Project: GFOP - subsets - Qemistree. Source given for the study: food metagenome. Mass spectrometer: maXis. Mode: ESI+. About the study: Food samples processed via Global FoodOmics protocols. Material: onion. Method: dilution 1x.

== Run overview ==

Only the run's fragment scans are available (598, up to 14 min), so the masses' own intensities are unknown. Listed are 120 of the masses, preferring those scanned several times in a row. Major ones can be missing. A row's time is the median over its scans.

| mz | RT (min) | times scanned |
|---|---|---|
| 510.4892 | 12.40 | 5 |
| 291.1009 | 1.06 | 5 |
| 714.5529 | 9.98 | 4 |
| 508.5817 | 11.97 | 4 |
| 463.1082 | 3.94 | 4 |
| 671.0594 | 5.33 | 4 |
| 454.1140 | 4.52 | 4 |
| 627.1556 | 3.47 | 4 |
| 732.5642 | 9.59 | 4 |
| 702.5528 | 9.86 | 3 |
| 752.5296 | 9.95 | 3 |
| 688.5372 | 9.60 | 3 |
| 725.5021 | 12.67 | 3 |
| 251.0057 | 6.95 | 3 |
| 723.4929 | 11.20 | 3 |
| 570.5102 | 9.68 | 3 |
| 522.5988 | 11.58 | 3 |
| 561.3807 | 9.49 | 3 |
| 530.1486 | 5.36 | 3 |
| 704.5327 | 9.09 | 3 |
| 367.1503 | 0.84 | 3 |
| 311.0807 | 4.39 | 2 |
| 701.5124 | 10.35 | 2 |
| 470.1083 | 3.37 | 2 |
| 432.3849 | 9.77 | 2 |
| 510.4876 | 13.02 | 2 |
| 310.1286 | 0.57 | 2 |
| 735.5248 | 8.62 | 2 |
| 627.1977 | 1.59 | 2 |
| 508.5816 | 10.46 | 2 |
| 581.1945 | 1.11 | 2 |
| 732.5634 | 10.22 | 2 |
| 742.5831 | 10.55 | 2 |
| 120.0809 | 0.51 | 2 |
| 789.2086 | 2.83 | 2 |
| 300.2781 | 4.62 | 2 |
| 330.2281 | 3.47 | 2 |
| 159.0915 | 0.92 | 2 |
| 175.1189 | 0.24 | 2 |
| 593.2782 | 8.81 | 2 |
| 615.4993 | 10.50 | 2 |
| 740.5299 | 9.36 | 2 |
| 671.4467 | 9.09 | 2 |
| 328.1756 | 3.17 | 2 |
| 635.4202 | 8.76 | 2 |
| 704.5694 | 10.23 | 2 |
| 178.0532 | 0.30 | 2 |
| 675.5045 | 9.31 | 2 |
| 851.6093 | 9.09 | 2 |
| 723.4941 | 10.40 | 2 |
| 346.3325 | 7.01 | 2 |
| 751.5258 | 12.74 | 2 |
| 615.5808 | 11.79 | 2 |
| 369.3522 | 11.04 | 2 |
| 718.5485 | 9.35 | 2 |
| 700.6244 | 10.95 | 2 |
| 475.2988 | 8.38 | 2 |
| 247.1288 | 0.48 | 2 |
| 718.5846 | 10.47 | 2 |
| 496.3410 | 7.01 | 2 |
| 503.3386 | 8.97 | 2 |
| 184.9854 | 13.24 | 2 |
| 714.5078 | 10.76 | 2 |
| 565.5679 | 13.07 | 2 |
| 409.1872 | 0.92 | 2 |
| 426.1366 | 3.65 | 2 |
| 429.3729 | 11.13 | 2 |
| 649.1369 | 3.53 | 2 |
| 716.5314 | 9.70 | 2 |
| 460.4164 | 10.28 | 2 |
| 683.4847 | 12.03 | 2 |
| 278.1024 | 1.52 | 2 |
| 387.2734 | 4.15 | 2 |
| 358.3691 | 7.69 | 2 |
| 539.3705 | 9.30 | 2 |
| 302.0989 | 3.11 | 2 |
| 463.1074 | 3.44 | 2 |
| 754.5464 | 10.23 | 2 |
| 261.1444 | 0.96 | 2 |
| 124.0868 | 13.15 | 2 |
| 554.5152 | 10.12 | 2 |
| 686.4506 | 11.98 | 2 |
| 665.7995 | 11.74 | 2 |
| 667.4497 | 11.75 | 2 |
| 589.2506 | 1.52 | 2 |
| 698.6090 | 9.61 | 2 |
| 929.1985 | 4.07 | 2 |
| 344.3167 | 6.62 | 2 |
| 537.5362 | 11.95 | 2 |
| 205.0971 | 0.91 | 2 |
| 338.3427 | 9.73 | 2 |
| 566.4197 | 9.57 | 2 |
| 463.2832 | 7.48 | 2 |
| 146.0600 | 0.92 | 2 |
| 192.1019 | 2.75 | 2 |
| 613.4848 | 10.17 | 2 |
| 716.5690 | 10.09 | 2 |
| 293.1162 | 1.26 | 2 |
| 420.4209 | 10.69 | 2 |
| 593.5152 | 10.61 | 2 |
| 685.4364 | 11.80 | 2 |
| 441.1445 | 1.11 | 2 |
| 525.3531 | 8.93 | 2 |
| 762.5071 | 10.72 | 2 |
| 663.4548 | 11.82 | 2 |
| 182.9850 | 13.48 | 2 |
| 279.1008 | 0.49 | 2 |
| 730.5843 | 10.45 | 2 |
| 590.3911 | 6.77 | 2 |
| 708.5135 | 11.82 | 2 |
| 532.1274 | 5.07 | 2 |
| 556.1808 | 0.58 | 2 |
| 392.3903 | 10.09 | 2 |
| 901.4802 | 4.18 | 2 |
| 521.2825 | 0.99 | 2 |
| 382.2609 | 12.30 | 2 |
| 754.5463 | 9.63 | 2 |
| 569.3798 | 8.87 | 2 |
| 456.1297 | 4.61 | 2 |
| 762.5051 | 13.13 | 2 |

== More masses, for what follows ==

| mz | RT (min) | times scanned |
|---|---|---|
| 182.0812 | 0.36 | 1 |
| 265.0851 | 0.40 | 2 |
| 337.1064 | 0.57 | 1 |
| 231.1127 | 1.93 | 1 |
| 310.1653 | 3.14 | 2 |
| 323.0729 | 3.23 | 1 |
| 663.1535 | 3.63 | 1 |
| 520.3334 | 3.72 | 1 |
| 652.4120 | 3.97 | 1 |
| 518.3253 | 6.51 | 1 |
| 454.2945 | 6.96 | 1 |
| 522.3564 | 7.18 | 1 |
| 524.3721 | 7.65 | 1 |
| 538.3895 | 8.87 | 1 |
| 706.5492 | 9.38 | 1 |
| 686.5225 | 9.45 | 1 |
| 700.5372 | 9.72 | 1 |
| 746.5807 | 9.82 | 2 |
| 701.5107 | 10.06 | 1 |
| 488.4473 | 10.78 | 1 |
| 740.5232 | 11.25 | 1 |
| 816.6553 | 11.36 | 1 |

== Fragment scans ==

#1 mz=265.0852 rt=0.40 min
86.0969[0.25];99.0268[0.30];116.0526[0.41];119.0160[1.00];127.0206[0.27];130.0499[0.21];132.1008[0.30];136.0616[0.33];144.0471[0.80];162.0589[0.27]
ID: [M+H]+ of C9H16N2O5S; a weak lead is CC(CSCC(N)C(=O)NCC(=O)O)C(=O)O or something close to it.
Peak assignments:
162.0589: C6H12NO2S+
144.0471: C6H10NOS+
130.0499: C5H8NO3+
127.0206: C6H7OS+
119.0160: C4H7O2S+
116.0526: C5H10NS+
99.0268: C5H7S+
86.0969: C5H12N+

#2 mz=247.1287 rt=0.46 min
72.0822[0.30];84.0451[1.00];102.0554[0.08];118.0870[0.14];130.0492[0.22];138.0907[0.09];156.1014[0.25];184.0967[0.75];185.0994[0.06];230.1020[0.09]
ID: [M+H]+ of C10H18N2O5; best candidate, uncertain: gamma-glutamylvaline, CC(C)C(NC(=O)CCC(N)C(=O)O)C(=O)O. Class: Carboxylic acids and derivatives.
Peak assignments:
230.1020: C10H16NO5+ (NH3 lost)
184.0967: C9H14NO3+ (CH5NO2 lost)
156.1014: C8H14NO2+ (C2H5NO3 lost)
138.0907: C8H12NO+
130.0492: C5H8NO3+
118.0870: C5H12NO2+
102.0554: C4H8NO2+
84.0451: C4H6NO+
Possible structures for C10H18N2O5 [M+H]+ (probability):
gamma-glutamylvaline, CC(C)C(NC(=O)CCC(N)C(=O)O)C(=O)O: 0.56
2-amino-5-[[(1S)-1-carboxybutyl]amino]-5-oxopentanoic acid, CCCC(NC(=O)CCC(N)C(=O)O)C(=O)O: 0.04
H-glu-val-oh, CC(C)C(NC(=O)C(N)CCC(=O)O)C(=O)O: 0.03
other: 0.37

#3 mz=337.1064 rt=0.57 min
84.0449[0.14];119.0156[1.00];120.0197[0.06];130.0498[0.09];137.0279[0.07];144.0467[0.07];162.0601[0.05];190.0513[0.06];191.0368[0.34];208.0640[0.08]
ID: Likely Glutamyl-S-(C4H7O2)-Cysteine, CC(CSCC(NC(=O)CCC(N)C(=O)O)C(=O)O)C(=O)O or a close isomer (C12H20N2O7S, [M+H]+).
Peak assignments:
208.0640: C7H14NO4S+
191.0368: C7H11O4S+
130.0498: C5H8NO3+
119.0156: C4H7O2S+
84.0449: C4H6NO+
Possible structures for C12H20N2O7S [M+H]+ (probability):
Glutamyl-S-(C4H7O2)-Cysteine, CC(CSCC(NC(=O)CCC(N)C(=O)O)C(=O)O)C(=O)O: 0.28
other: 0.72

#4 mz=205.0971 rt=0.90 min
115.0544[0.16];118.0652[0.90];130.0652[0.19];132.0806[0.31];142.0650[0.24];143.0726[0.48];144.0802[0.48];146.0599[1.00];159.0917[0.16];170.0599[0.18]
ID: Putatively Tryptophan (C11H12N2O2, [M+H]+): NC(Cc1c[nH]c2ccccc12)C(=O)O Isomers are not excluded.
Peak assignments:
170.0599: C11H8NO+ (H2O + NH3 lost)
159.0917: C10H11N2+ tryptophan immonium
146.0599: C9H8NO+ (C2H5NO lost)
144.0802: C10H10N+ (CH3NO2 lost)
143.0726: C10H9N+•
142.0650: C10H8N+ (CH5NO2 lost)
132.0806: C9H10N+ (C2H3NO2 lost)
130.0652: C9H8N+ indolylmethyl (quinolinium)
118.0652: C8H8N+ (C3H5NO2 lost)
115.0544: C9H7+ (C2H6N2O2 lost)

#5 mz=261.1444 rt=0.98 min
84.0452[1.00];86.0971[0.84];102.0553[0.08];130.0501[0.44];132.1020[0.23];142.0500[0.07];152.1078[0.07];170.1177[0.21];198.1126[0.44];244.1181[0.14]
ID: Neutral formula C11H20N2O5 ([M+H]+); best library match gamma-Glutamylleucine, SMILES CC(C)CC(N=C(O)CCC(N)C(=O)O)C(=O)O. A positional isomer or stereoisomer could give the same spectrum.
Peak assignments:
198.1126: C10H16NO3+ (CH5NO2 lost)
170.1177: C9H16NO2+ (C2H5NO3 lost)
152.1078: C9H14NO+
142.0500: C6H8NO3+
132.1020: C6H14NO2+
130.0501: C5H8NO3+
86.0971: C5H12N+
84.0452: C4H6NO+

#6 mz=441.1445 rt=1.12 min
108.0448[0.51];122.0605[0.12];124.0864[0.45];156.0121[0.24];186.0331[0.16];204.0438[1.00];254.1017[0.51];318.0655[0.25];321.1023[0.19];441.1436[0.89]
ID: Likely Cc1cc(C)nc(NS(=O)(=O)c2ccc(NC3OC(CO)C(O)C(O)C3O)cc2)n1 (C18H24N4O7S, [M+H]+).
Peak assignments:
441.1436: C18H25N4O7S+ precursor
321.1023: C14H17N4O3S+
318.0655: C12H16NO7S+
254.1017: C12H16NO5+
156.0121: C6H6NO2S+
124.0864: C6H10N3+
122.0605: C7H8NO+
108.0448: C6H6NO+
Possible structures for C18H24N4O7S [M+H]+ (probability):
Cc1cc(C)nc(NS(=O)(=O)c2ccc(NC3OC(CO)C(O)C(O)C3O)cc2)n1: 0.75
other: 0.25

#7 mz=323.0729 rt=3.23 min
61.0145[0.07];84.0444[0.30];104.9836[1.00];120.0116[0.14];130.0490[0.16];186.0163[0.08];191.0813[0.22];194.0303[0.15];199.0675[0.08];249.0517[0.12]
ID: Likely gamma-glutamyl-S-allylmercaptocysteine, C=CCSSCC(NC(=O)CCC(N)C(=O)O)C(=O)O (C11H18N2O5S2, [M+H]+).
Peak assignments:
194.0303: C6H12NO2S2+
191.0813: C10H11N2O2+
130.0490: C5H8NO3+
120.0116: C3H6NO2S+
104.9836: C3H5S2+
84.0444: C4H6NO+
Possible structures for C11H18N2O5S2 [M+H]+ (probability):
gamma-glutamyl-S-allylmercaptocysteine, C=CCSSCC(NC(=O)CCC(N)C(=O)O)C(=O)O: 0.74
other: 0.26

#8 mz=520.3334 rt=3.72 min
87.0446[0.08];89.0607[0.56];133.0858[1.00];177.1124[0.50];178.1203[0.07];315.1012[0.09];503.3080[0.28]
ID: C22H46O12, seen as [M+NH4]+; assigned to undecaethylene glycol, OCCOCCOCCOCCOCCOCCOCCOCCOCCOCCOCCO. Class: Organooxygen compounds.
Peak assignments:
503.3080: C22H47O12+ (NH3 lost)
177.1124: C8H17O4+
133.0858: C6H13O3+
89.0607: C4H9O2+
87.0446: C4H7O2+
Possible structures for C22H46O12 [M+NH4]+ (probability):
undecaethylene glycol, OCCOCCOCCOCCOCCOCCOCCOCCOCCOCCOCCO: 0.94
other: 0.06

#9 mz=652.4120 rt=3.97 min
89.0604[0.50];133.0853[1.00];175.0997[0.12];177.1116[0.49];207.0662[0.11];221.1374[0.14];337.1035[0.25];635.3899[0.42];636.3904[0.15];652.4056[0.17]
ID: C28H58O15, [M+NH4]+: HO-PEG14-OH or an isomer (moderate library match). OCCOCCOCCOCCOCCOCCOCCOCCOCCOCCOCCOCCOCCOCCO.
Peak assignments:
652.4056: C28H62NO15+ precursor
221.1374: C10H21O5+
177.1116: C8H17O4+
175.0997: C11H13NO+•
133.0853: C6H13O3+
89.0604: C4H9O2+

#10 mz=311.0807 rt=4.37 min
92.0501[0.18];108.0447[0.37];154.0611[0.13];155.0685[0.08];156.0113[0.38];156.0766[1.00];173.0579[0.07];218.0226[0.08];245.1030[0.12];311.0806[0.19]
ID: Likely Sulfadimethoxine, COc1cc(NS(=O)(=O)c2ccc(N)cc2)nc(OC)n1 (C12H14N4O4S, [M+H]+).
Peak assignments:
311.0806: C12H15N4O4S+ precursor
245.1030: C12H13N4O2+ (H2O2S lost)
218.0226: C6H8N3O4S+ (C6H7N lost)
156.0766: C6H10N3O2+
156.0113: C6H6NO2S+
154.0611: C6H8N3O2+
108.0447: C6H6NO+
92.0501: C6H6N+
Possible structures for C12H14N4O4S [M+H]+ (probability):
Sulfadimethoxine, COc1cc(NS(=O)(=O)c2ccc(N)cc2)nc(OC)n1: 0.79
sulphamoprine, COc1cc(OC)nc(NS(=O)(=O)c2ccc(N)cc2)n1: 0.09
Sulfadoxine, COc1ncnc(NS(=O)(=O)c2ccc(N)cc2)c1OC: 0.05
other: 0.07

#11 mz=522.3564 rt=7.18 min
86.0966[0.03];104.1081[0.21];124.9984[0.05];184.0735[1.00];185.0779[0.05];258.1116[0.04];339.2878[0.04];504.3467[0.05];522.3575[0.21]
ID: Level 3: LPC 18:1 | C26H52NO7P | [M+H]+. Double-bond position and branching are not determined.
Peak assignments:
522.3575: C26H53NO7P+ precursor
504.3467: C26H51NO6P+ (H2O lost)
184.0735: C5H15NO4P+

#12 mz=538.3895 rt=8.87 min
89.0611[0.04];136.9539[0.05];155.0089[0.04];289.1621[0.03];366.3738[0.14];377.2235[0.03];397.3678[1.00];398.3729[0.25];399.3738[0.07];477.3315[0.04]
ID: [M+H]+ of LPE 22:0, C27H56NO7P (rule-based lipid annotation). Branching and the place of the chain on the backbone are not determined.
Peak assignments:
397.3678: C25H49O3+
366.3738: C24H48NO+

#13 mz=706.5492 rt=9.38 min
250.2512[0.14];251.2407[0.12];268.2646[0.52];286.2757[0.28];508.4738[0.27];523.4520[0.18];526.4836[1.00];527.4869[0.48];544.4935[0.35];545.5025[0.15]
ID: Probably HexCer 32:0;O4, C38H75NO10, as [M+H]+.
Peak assignments:
544.4935: C32H66NO5+
526.4836: C32H64NO4+
508.4738: C32H62NO3+
286.2757: C17H36NO2+
268.2646: C17H34NO+

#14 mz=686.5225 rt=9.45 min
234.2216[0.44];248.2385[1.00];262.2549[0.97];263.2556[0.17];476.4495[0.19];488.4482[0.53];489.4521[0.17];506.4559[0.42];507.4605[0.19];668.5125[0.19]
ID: Tentatively the lipid HexCer 32:2;O3 (C38H71NO9, [M+H]+).
Peak assignments:
668.5125: C38H70NO8+ (H2O lost)
506.4559: C32H60NO3+
488.4482: C32H58NO2+
248.2385: C17H30N+
234.2216: C16H28N+

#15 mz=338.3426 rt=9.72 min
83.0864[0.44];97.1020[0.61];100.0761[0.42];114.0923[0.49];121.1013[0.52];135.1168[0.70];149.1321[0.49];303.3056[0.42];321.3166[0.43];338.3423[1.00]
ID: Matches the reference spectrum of FA 22:1 amide: C22H43NO, ion [M+H]+.
Peak assignments:
338.3423: C22H44NO+ precursor
321.3166: C22H41O+ (NH3 lost)
303.3056: C22H39+ (H2O + NH3 lost)
149.1321: C11H17+
135.1168: C10H15+
121.1013: C9H13+
114.0923: C6H12NO+
100.0761: C5H10NO+
97.1020: C7H13+
83.0864: C6H11+

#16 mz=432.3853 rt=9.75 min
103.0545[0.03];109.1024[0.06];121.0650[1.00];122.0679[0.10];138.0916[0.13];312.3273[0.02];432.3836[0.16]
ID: Likely N-[2-(4-hydroxyphenyl)ethyl]icosanamide, CCCCCCCCCCCCCCCCCCCC(=O)NCCc1ccc(O)cc1 or a close isomer (C28H49NO2, [M+H]+). Class: Phenols.
Peak assignments:
432.3836: C28H50NO2+ precursor
138.0916: C8H12NO+
121.0650: C8H9O+
Possible structures for C28H49NO2 [M+H]+ (probability):
N-[2-(4-hydroxyphenyl)ethyl]icosanamide, CCCCCCCCCCCCCCCCCCCC(=O)NCCc1ccc(O)cc1: 0.48
other: 0.52

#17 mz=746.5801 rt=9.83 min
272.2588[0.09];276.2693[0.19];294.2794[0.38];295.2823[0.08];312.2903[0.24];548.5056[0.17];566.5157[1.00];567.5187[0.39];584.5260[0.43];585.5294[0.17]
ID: Tentatively the lipid HexCer 35:1;O4 (C41H79NO10, [M+H]+).
Peak assignments:
584.5260: C35H70NO5+
566.5157: C35H68NO4+
548.5056: C35H66NO3+
312.2903: C19H38NO2+
294.2794: C19H36NO+
276.2693: C19H34N+
272.2588: C16H34NO2+

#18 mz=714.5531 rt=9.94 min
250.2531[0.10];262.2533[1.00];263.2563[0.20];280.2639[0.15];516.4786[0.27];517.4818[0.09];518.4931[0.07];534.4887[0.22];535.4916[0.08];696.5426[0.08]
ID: Tentatively the lipid HexCer 34:2;O3 (C40H75NO9, [M+H]+).
Peak assignments:
696.5426: C40H74NO8+ (H2O lost)
534.4887: C34H64NO3+
518.4931: C34H64NO2+
516.4786: C34H62NO2+
280.2639: C18H34NO+
262.2533: C18H32N+
250.2531: C17H32N+

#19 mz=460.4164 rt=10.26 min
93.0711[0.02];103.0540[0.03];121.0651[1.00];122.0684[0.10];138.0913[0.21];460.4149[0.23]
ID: Likely N-Docosanoyltyramine, CCCCCCCCCCCCCCCCCCCCCC(=O)NCCc1ccc(O)cc1 or a close isomer (C30H53NO2, [M+H]+). Class: Phenols.
Peak assignments:
460.4149: C30H54NO2+ precursor
138.0913: C8H12NO+
121.0651: C8H9O+
Possible structures for C30H53NO2 [M+H]+ (probability):
N-Docosanoyltyramine, CCCCCCCCCCCCCCCCCCCCCC(=O)NCCc1ccc(O)cc1: 0.50
other: 0.50

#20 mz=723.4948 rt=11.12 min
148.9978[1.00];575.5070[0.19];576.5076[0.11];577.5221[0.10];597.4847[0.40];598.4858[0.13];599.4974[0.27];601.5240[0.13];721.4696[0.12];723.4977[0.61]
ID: [M+Na]+ of C39H73O8P; a weak lead is CCCCCC=CCC=CCCCCCCCC(=O)OCC(COP(=O)(O)OCC)OC(=O)CCCCCCCCCCCCCCC or something close to it. Class: Glycerophospholipids.
Peak assignments:
723.4977: C39H73NaO8P+ precursor
577.5221: C37H69O4+
148.9978: C2H7NaO4P+

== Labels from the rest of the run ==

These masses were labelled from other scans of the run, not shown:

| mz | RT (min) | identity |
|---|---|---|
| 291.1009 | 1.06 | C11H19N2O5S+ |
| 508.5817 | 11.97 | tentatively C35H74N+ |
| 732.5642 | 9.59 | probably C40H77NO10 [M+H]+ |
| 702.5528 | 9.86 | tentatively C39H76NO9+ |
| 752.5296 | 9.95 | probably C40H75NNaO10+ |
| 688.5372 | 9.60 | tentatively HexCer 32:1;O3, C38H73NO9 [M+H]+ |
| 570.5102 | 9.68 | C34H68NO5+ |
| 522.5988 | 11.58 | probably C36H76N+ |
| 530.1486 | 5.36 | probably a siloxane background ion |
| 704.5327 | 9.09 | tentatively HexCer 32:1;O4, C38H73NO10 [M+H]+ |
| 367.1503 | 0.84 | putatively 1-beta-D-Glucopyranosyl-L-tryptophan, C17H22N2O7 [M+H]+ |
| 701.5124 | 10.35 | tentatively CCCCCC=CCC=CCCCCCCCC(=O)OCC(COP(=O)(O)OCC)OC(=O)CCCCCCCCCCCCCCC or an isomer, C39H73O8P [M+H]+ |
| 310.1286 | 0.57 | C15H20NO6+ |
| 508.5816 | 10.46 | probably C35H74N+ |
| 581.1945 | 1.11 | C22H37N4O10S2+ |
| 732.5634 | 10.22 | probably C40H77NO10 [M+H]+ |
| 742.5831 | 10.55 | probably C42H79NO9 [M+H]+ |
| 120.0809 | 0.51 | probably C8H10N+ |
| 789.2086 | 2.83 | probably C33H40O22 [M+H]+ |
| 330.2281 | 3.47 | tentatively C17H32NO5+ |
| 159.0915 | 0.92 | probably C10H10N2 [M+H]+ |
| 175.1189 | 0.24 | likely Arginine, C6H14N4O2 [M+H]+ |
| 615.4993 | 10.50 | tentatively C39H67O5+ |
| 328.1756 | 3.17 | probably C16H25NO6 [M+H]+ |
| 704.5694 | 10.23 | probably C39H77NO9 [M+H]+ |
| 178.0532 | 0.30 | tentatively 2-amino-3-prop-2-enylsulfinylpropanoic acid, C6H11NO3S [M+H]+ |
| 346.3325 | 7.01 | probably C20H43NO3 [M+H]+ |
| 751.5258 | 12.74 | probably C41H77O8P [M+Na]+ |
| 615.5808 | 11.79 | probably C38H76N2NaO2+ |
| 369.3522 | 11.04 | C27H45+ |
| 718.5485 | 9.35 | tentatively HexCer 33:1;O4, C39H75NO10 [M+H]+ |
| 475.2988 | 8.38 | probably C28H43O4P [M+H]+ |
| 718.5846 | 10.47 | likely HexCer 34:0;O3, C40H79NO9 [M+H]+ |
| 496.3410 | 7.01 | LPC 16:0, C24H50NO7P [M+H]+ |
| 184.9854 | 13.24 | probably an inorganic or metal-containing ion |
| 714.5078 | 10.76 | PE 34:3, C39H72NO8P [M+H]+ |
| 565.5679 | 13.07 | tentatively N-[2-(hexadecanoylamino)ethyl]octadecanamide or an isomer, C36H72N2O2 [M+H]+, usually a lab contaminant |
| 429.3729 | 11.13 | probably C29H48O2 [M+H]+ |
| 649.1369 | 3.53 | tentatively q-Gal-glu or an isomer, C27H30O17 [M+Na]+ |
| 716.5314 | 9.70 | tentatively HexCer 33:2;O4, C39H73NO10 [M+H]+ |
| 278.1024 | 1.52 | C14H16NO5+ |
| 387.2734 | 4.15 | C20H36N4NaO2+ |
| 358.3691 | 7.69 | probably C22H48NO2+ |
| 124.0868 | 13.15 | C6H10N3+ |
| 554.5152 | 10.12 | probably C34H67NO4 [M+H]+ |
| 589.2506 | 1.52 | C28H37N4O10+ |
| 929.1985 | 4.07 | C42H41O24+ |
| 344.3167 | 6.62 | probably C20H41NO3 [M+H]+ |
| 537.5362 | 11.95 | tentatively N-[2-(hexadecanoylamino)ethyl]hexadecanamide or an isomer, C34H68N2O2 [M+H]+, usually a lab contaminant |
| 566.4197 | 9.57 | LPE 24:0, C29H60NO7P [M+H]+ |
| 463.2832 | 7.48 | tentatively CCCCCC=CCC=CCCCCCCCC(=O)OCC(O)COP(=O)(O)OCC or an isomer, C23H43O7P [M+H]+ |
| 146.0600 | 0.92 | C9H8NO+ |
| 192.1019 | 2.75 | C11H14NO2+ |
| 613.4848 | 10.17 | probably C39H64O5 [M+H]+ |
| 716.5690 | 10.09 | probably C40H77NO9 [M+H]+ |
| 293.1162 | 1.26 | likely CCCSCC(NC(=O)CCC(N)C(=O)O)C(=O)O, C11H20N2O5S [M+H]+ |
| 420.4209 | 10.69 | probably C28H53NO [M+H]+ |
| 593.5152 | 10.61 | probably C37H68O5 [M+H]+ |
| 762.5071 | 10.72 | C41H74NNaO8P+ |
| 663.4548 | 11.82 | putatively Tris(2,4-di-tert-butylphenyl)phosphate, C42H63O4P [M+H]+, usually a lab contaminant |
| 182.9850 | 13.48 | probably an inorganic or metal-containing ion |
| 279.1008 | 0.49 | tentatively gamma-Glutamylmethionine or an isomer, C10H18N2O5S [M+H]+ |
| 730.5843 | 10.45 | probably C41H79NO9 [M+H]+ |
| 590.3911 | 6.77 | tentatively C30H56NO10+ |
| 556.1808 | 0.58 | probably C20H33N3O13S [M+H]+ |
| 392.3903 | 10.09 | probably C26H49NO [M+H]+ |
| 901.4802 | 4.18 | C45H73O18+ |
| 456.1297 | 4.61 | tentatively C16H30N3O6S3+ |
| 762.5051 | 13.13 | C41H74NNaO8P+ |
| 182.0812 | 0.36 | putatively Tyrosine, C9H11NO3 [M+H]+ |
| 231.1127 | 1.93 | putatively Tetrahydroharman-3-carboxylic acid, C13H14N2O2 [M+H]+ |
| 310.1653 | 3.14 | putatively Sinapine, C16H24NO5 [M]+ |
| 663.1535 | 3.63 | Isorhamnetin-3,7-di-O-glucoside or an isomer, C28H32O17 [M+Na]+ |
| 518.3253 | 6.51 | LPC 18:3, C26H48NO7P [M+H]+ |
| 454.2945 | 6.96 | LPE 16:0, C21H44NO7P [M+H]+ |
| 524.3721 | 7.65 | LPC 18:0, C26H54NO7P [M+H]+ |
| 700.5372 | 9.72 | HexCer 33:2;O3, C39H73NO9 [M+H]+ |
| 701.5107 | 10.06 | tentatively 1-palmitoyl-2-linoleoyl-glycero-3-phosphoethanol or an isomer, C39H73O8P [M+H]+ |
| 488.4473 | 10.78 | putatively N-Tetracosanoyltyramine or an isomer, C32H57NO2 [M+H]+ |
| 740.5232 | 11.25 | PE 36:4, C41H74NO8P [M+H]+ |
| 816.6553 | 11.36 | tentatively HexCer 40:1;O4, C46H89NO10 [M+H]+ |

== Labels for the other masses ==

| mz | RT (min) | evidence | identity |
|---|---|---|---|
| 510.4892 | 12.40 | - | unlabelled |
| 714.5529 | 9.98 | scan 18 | tentatively HexCer 34:2;O3, C40H75NO9 [M+H]+ |
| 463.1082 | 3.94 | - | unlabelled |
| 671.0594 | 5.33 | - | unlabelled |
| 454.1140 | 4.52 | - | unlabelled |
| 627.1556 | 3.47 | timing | probably [M+H]+ of the molecule that gives 649.1369 (tentatively q-Gal-glu or an isomer) |
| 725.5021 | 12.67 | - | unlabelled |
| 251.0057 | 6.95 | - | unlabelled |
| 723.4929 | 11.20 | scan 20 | tentatively CCCCCC=CCC=CCCCCCCCC(=O)OCC(COP(=O)(O)OCC)OC(=O)CCCCCCCCCCCCCCC or an isomer, C39H73O8P [M+Na]+ |
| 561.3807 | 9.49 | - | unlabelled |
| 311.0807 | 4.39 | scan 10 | likely Sulfadimethoxine, C12H14N4O4S [M+H]+, often an added standard |
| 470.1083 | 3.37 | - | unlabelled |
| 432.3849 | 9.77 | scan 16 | likely N-[2-(4-hydroxyphenyl)ethyl]icosanamide or an isomer, C28H49NO2 [M+H]+ |
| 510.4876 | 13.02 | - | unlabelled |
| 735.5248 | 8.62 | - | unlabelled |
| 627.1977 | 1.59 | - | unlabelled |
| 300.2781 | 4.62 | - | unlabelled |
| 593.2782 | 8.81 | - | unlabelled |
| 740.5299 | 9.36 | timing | probably [M+Na]+ of the molecule that gives 718.5485 (tentatively HexCer 33:1;O4) |
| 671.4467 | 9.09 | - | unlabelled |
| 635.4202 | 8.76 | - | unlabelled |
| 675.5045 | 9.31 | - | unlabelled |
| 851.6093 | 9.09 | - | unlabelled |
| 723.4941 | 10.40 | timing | probably [M+Na]+ of the molecule that gives 701.5124 (C39H73O8P) |
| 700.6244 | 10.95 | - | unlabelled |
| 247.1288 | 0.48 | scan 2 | tentatively gamma-glutamylvaline, C10H18N2O5 [M+H]+ |
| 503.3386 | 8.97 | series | likely a PEG-type polymer or detergent, in a series with steps of C2H4O |
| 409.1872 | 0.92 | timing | probably [2M+H]+ of the molecule that gives 205.0971 (putatively Tryptophan) |
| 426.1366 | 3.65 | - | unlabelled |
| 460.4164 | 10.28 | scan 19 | likely N-Docosanoyltyramine or an isomer, C30H53NO2 [M+H]+ |
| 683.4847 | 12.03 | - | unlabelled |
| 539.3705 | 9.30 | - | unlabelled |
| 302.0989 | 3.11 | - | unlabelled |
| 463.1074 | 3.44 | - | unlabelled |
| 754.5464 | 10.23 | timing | probably [M+Na]+ of the molecule that gives 732.5634 (C40H77NO10) |
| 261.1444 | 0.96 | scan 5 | putatively gamma-Glutamylleucine or an isomer, C11H20N2O5 [M+H]+ |
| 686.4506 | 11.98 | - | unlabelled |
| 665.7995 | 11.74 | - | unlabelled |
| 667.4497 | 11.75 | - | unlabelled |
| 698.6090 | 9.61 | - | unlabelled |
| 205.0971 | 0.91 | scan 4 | putatively Tryptophan, C11H12N2O2 [M+H]+ |
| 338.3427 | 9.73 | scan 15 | putatively FA 22:1 amide, C22H43NO [M+H]+, usually a lab contaminant |
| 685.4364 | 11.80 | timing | probably [M+Na]+ of the molecule that gives 663.4548 (putatively Tris(2,4-di-tert-butylphenyl)phosphate), usually a lab contaminant |
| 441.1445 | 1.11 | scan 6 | likely Cc1cc(C)nc(NS(=O)(=O)c2ccc(NC3OC(CO)C(O)C(O)C3O)cc2)n1, C18H24N4O7S [M+H]+ |
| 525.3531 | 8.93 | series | likely a PEG-type polymer or detergent, in a series with steps of C2H4O |
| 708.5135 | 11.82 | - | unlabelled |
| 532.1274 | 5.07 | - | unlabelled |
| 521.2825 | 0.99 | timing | probably [2M+H]+ of the molecule that gives 261.1444 (putatively gamma-Glutamylleucine or an isomer) |
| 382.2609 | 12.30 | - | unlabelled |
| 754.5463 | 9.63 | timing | probably [M+Na]+ of the molecule that gives 732.5642 (C40H77NO10) |
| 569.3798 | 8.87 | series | likely a PEG-type polymer or detergent, in a series with steps of C2H4O |
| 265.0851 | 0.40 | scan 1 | tentatively CC(CSCC(N)C(=O)NCC(=O)O)C(=O)O or an isomer, C9H16N2O5S [M+H]+ |
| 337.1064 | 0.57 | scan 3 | likely Glutamyl-S-(C4H7O2)-Cysteine or an isomer, C12H20N2O7S [M+H]+ |
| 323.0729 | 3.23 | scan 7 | likely gamma-glutamyl-S-allylmercaptocysteine, C11H18N2O5S2 [M+H]+ |
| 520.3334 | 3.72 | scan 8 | undecaethylene glycol, C22H46O12 [M+NH4]+, usually a lab contaminant |
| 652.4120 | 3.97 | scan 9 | tentatively HO-PEG14-OH or an isomer, C28H58O15 [M+NH4]+, usually a lab contaminant |
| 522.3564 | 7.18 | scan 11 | LPC 18:1, C26H52NO7P [M+H]+ |
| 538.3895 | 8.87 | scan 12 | LPE 22:0, C27H56NO7P [M+H]+ |
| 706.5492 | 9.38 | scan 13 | likely HexCer 32:0;O4, C38H75NO10 [M+H]+ |
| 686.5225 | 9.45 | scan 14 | tentatively HexCer 32:2;O3, C38H71NO9 [M+H]+ |
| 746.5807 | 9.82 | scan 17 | tentatively HexCer 35:1;O4, C41H79NO10 [M+H]+ |

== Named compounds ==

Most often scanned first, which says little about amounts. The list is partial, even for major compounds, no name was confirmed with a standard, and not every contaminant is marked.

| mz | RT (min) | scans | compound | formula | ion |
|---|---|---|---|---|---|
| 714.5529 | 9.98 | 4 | tentatively HexCer 34:2;O3 | C40H75NO9 | [M+H]+ |
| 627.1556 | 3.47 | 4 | tentatively q-Gal-glu or an isomer | C27H30O17 | probably [M+H]+ |
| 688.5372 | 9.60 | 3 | tentatively HexCer 32:1;O3 | C38H73NO9 | [M+H]+ |
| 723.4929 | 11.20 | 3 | tentatively CCCCCC=CCC=CCCCCCCCC(=O)OCC(COP(=O)(O)OCC)OC(=O)CCCCCCCCCCCCCCC or an isomer | C39H73O8P | [M+Na]+ |
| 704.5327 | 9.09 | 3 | tentatively HexCer 32:1;O4 | C38H73NO10 | [M+H]+ |
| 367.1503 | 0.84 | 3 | putatively 1-beta-D-Glucopyranosyl-L-tryptophan | C17H22N2O7 | [M+H]+ |
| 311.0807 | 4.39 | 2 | likely Sulfadimethoxine, often an added standard | C12H14N4O4S | [M+H]+ |
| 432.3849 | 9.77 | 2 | likely N-[2-(4-hydroxyphenyl)ethyl]icosanamide or an isomer | C28H49NO2 | [M+H]+ |
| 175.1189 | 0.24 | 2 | likely Arginine | C6H14N4O2 | [M+H]+ |
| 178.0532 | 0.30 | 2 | tentatively 2-amino-3-prop-2-enylsulfinylpropanoic acid | C6H11NO3S | [M+H]+ |
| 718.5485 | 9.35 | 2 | tentatively HexCer 33:1;O4 | C39H75NO10 | [M+H]+ |
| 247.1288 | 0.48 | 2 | tentatively gamma-glutamylvaline | C10H18N2O5 | [M+H]+ |
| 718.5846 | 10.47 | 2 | likely HexCer 34:0;O3 | C40H79NO9 | [M+H]+ |
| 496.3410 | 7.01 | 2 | LPC 16:0 | C24H50NO7P | [M+H]+ |
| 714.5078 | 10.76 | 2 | PE 34:3 | C39H72NO8P | [M+H]+ |
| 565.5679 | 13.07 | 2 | tentatively N-[2-(hexadecanoylamino)ethyl]octadecanamide or an isomer, usually a lab contaminant | C36H72N2O2 | [M+H]+ |
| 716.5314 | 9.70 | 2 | tentatively HexCer 33:2;O4 | C39H73NO10 | [M+H]+ |
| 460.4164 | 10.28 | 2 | likely N-Docosanoyltyramine or an isomer | C30H53NO2 | [M+H]+ |
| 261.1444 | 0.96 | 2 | putatively gamma-Glutamylleucine or an isomer | C11H20N2O5 | [M+H]+ |
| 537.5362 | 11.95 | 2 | tentatively N-[2-(hexadecanoylamino)ethyl]hexadecanamide or an isomer, usually a lab contaminant | C34H68N2O2 | [M+H]+ |
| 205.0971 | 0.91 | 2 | putatively Tryptophan | C11H12N2O2 | [M+H]+ |
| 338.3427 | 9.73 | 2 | putatively FA 22:1 amide, usually a lab contaminant | C22H43NO | [M+H]+ |
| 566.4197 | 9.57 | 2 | LPE 24:0 | C29H60NO7P | [M+H]+ |
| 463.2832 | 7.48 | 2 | tentatively CCCCCC=CCC=CCCCCCCCC(=O)OCC(O)COP(=O)(O)OCC or an isomer | C23H43O7P | [M+H]+ |
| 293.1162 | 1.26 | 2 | likely CCCSCC(NC(=O)CCC(N)C(=O)O)C(=O)O | C11H20N2O5S | [M+H]+ |
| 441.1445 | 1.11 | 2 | likely Cc1cc(C)nc(NS(=O)(=O)c2ccc(NC3OC(CO)C(O)C(O)C3O)cc2)n1 | C18H24N4O7S | [M+H]+ |
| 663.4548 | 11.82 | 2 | putatively Tris(2,4-di-tert-butylphenyl)phosphate, usually a lab contaminant | C42H63O4P | [M+H]+ |
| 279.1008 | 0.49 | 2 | tentatively gamma-Glutamylmethionine or an isomer | C10H18N2O5S | [M+H]+ |
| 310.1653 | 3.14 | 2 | putatively Sinapine | C16H24NO5 | [M]+ |
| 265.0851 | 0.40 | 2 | tentatively CC(CSCC(N)C(=O)NCC(=O)O)C(=O)O or an isomer | C9H16N2O5S | [M+H]+ |
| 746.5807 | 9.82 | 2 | tentatively HexCer 35:1;O4 | C41H79NO10 | [M+H]+ |
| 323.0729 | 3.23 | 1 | likely gamma-glutamyl-S-allylmercaptocysteine | C11H18N2O5S2 | [M+H]+ |
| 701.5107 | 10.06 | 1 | tentatively 1-palmitoyl-2-linoleoyl-glycero-3-phosphoethanol or an isomer | C39H73O8P | [M+H]+ |
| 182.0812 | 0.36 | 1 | putatively Tyrosine | C9H11NO3 | [M+H]+ |
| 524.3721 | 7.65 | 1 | LPC 18:0 | C26H54NO7P | [M+H]+ |
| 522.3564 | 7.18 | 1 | LPC 18:1 | C26H52NO7P | [M+H]+ |
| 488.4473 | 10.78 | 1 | putatively N-Tetracosanoyltyramine or an isomer | C32H57NO2 | [M+H]+ |
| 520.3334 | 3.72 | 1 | undecaethylene glycol, usually a lab contaminant | C22H46O12 | [M+NH4]+ |
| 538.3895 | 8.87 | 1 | LPE 22:0 | C27H56NO7P | [M+H]+ |
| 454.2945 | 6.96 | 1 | LPE 16:0 | C21H44NO7P | [M+H]+ |
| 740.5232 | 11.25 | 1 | PE 36:4 | C41H74NO8P | [M+H]+ |
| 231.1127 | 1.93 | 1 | putatively Tetrahydroharman-3-carboxylic acid | C13H14N2O2 | [M+H]+ |
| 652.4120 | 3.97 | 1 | tentatively HO-PEG14-OH or an isomer, usually a lab contaminant | C28H58O15 | [M+NH4]+ |
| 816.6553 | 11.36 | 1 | tentatively HexCer 40:1;O4 | C46H89NO10 | [M+H]+ |
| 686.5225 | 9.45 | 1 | tentatively HexCer 32:2;O3 | C38H71NO9 | [M+H]+ |
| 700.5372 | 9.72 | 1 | HexCer 33:2;O3 | C39H73NO9 | [M+H]+ |
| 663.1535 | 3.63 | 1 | Isorhamnetin-3,7-di-O-glucoside or an isomer | C28H32O17 | [M+Na]+ |
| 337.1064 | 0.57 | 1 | likely Glutamyl-S-(C4H7O2)-Cysteine or an isomer | C12H20N2O7S | [M+H]+ |
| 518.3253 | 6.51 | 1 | LPC 18:3 | C26H48NO7P | [M+H]+ |
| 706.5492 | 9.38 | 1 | likely HexCer 32:0;O4 | C38H75NO10 | [M+H]+ |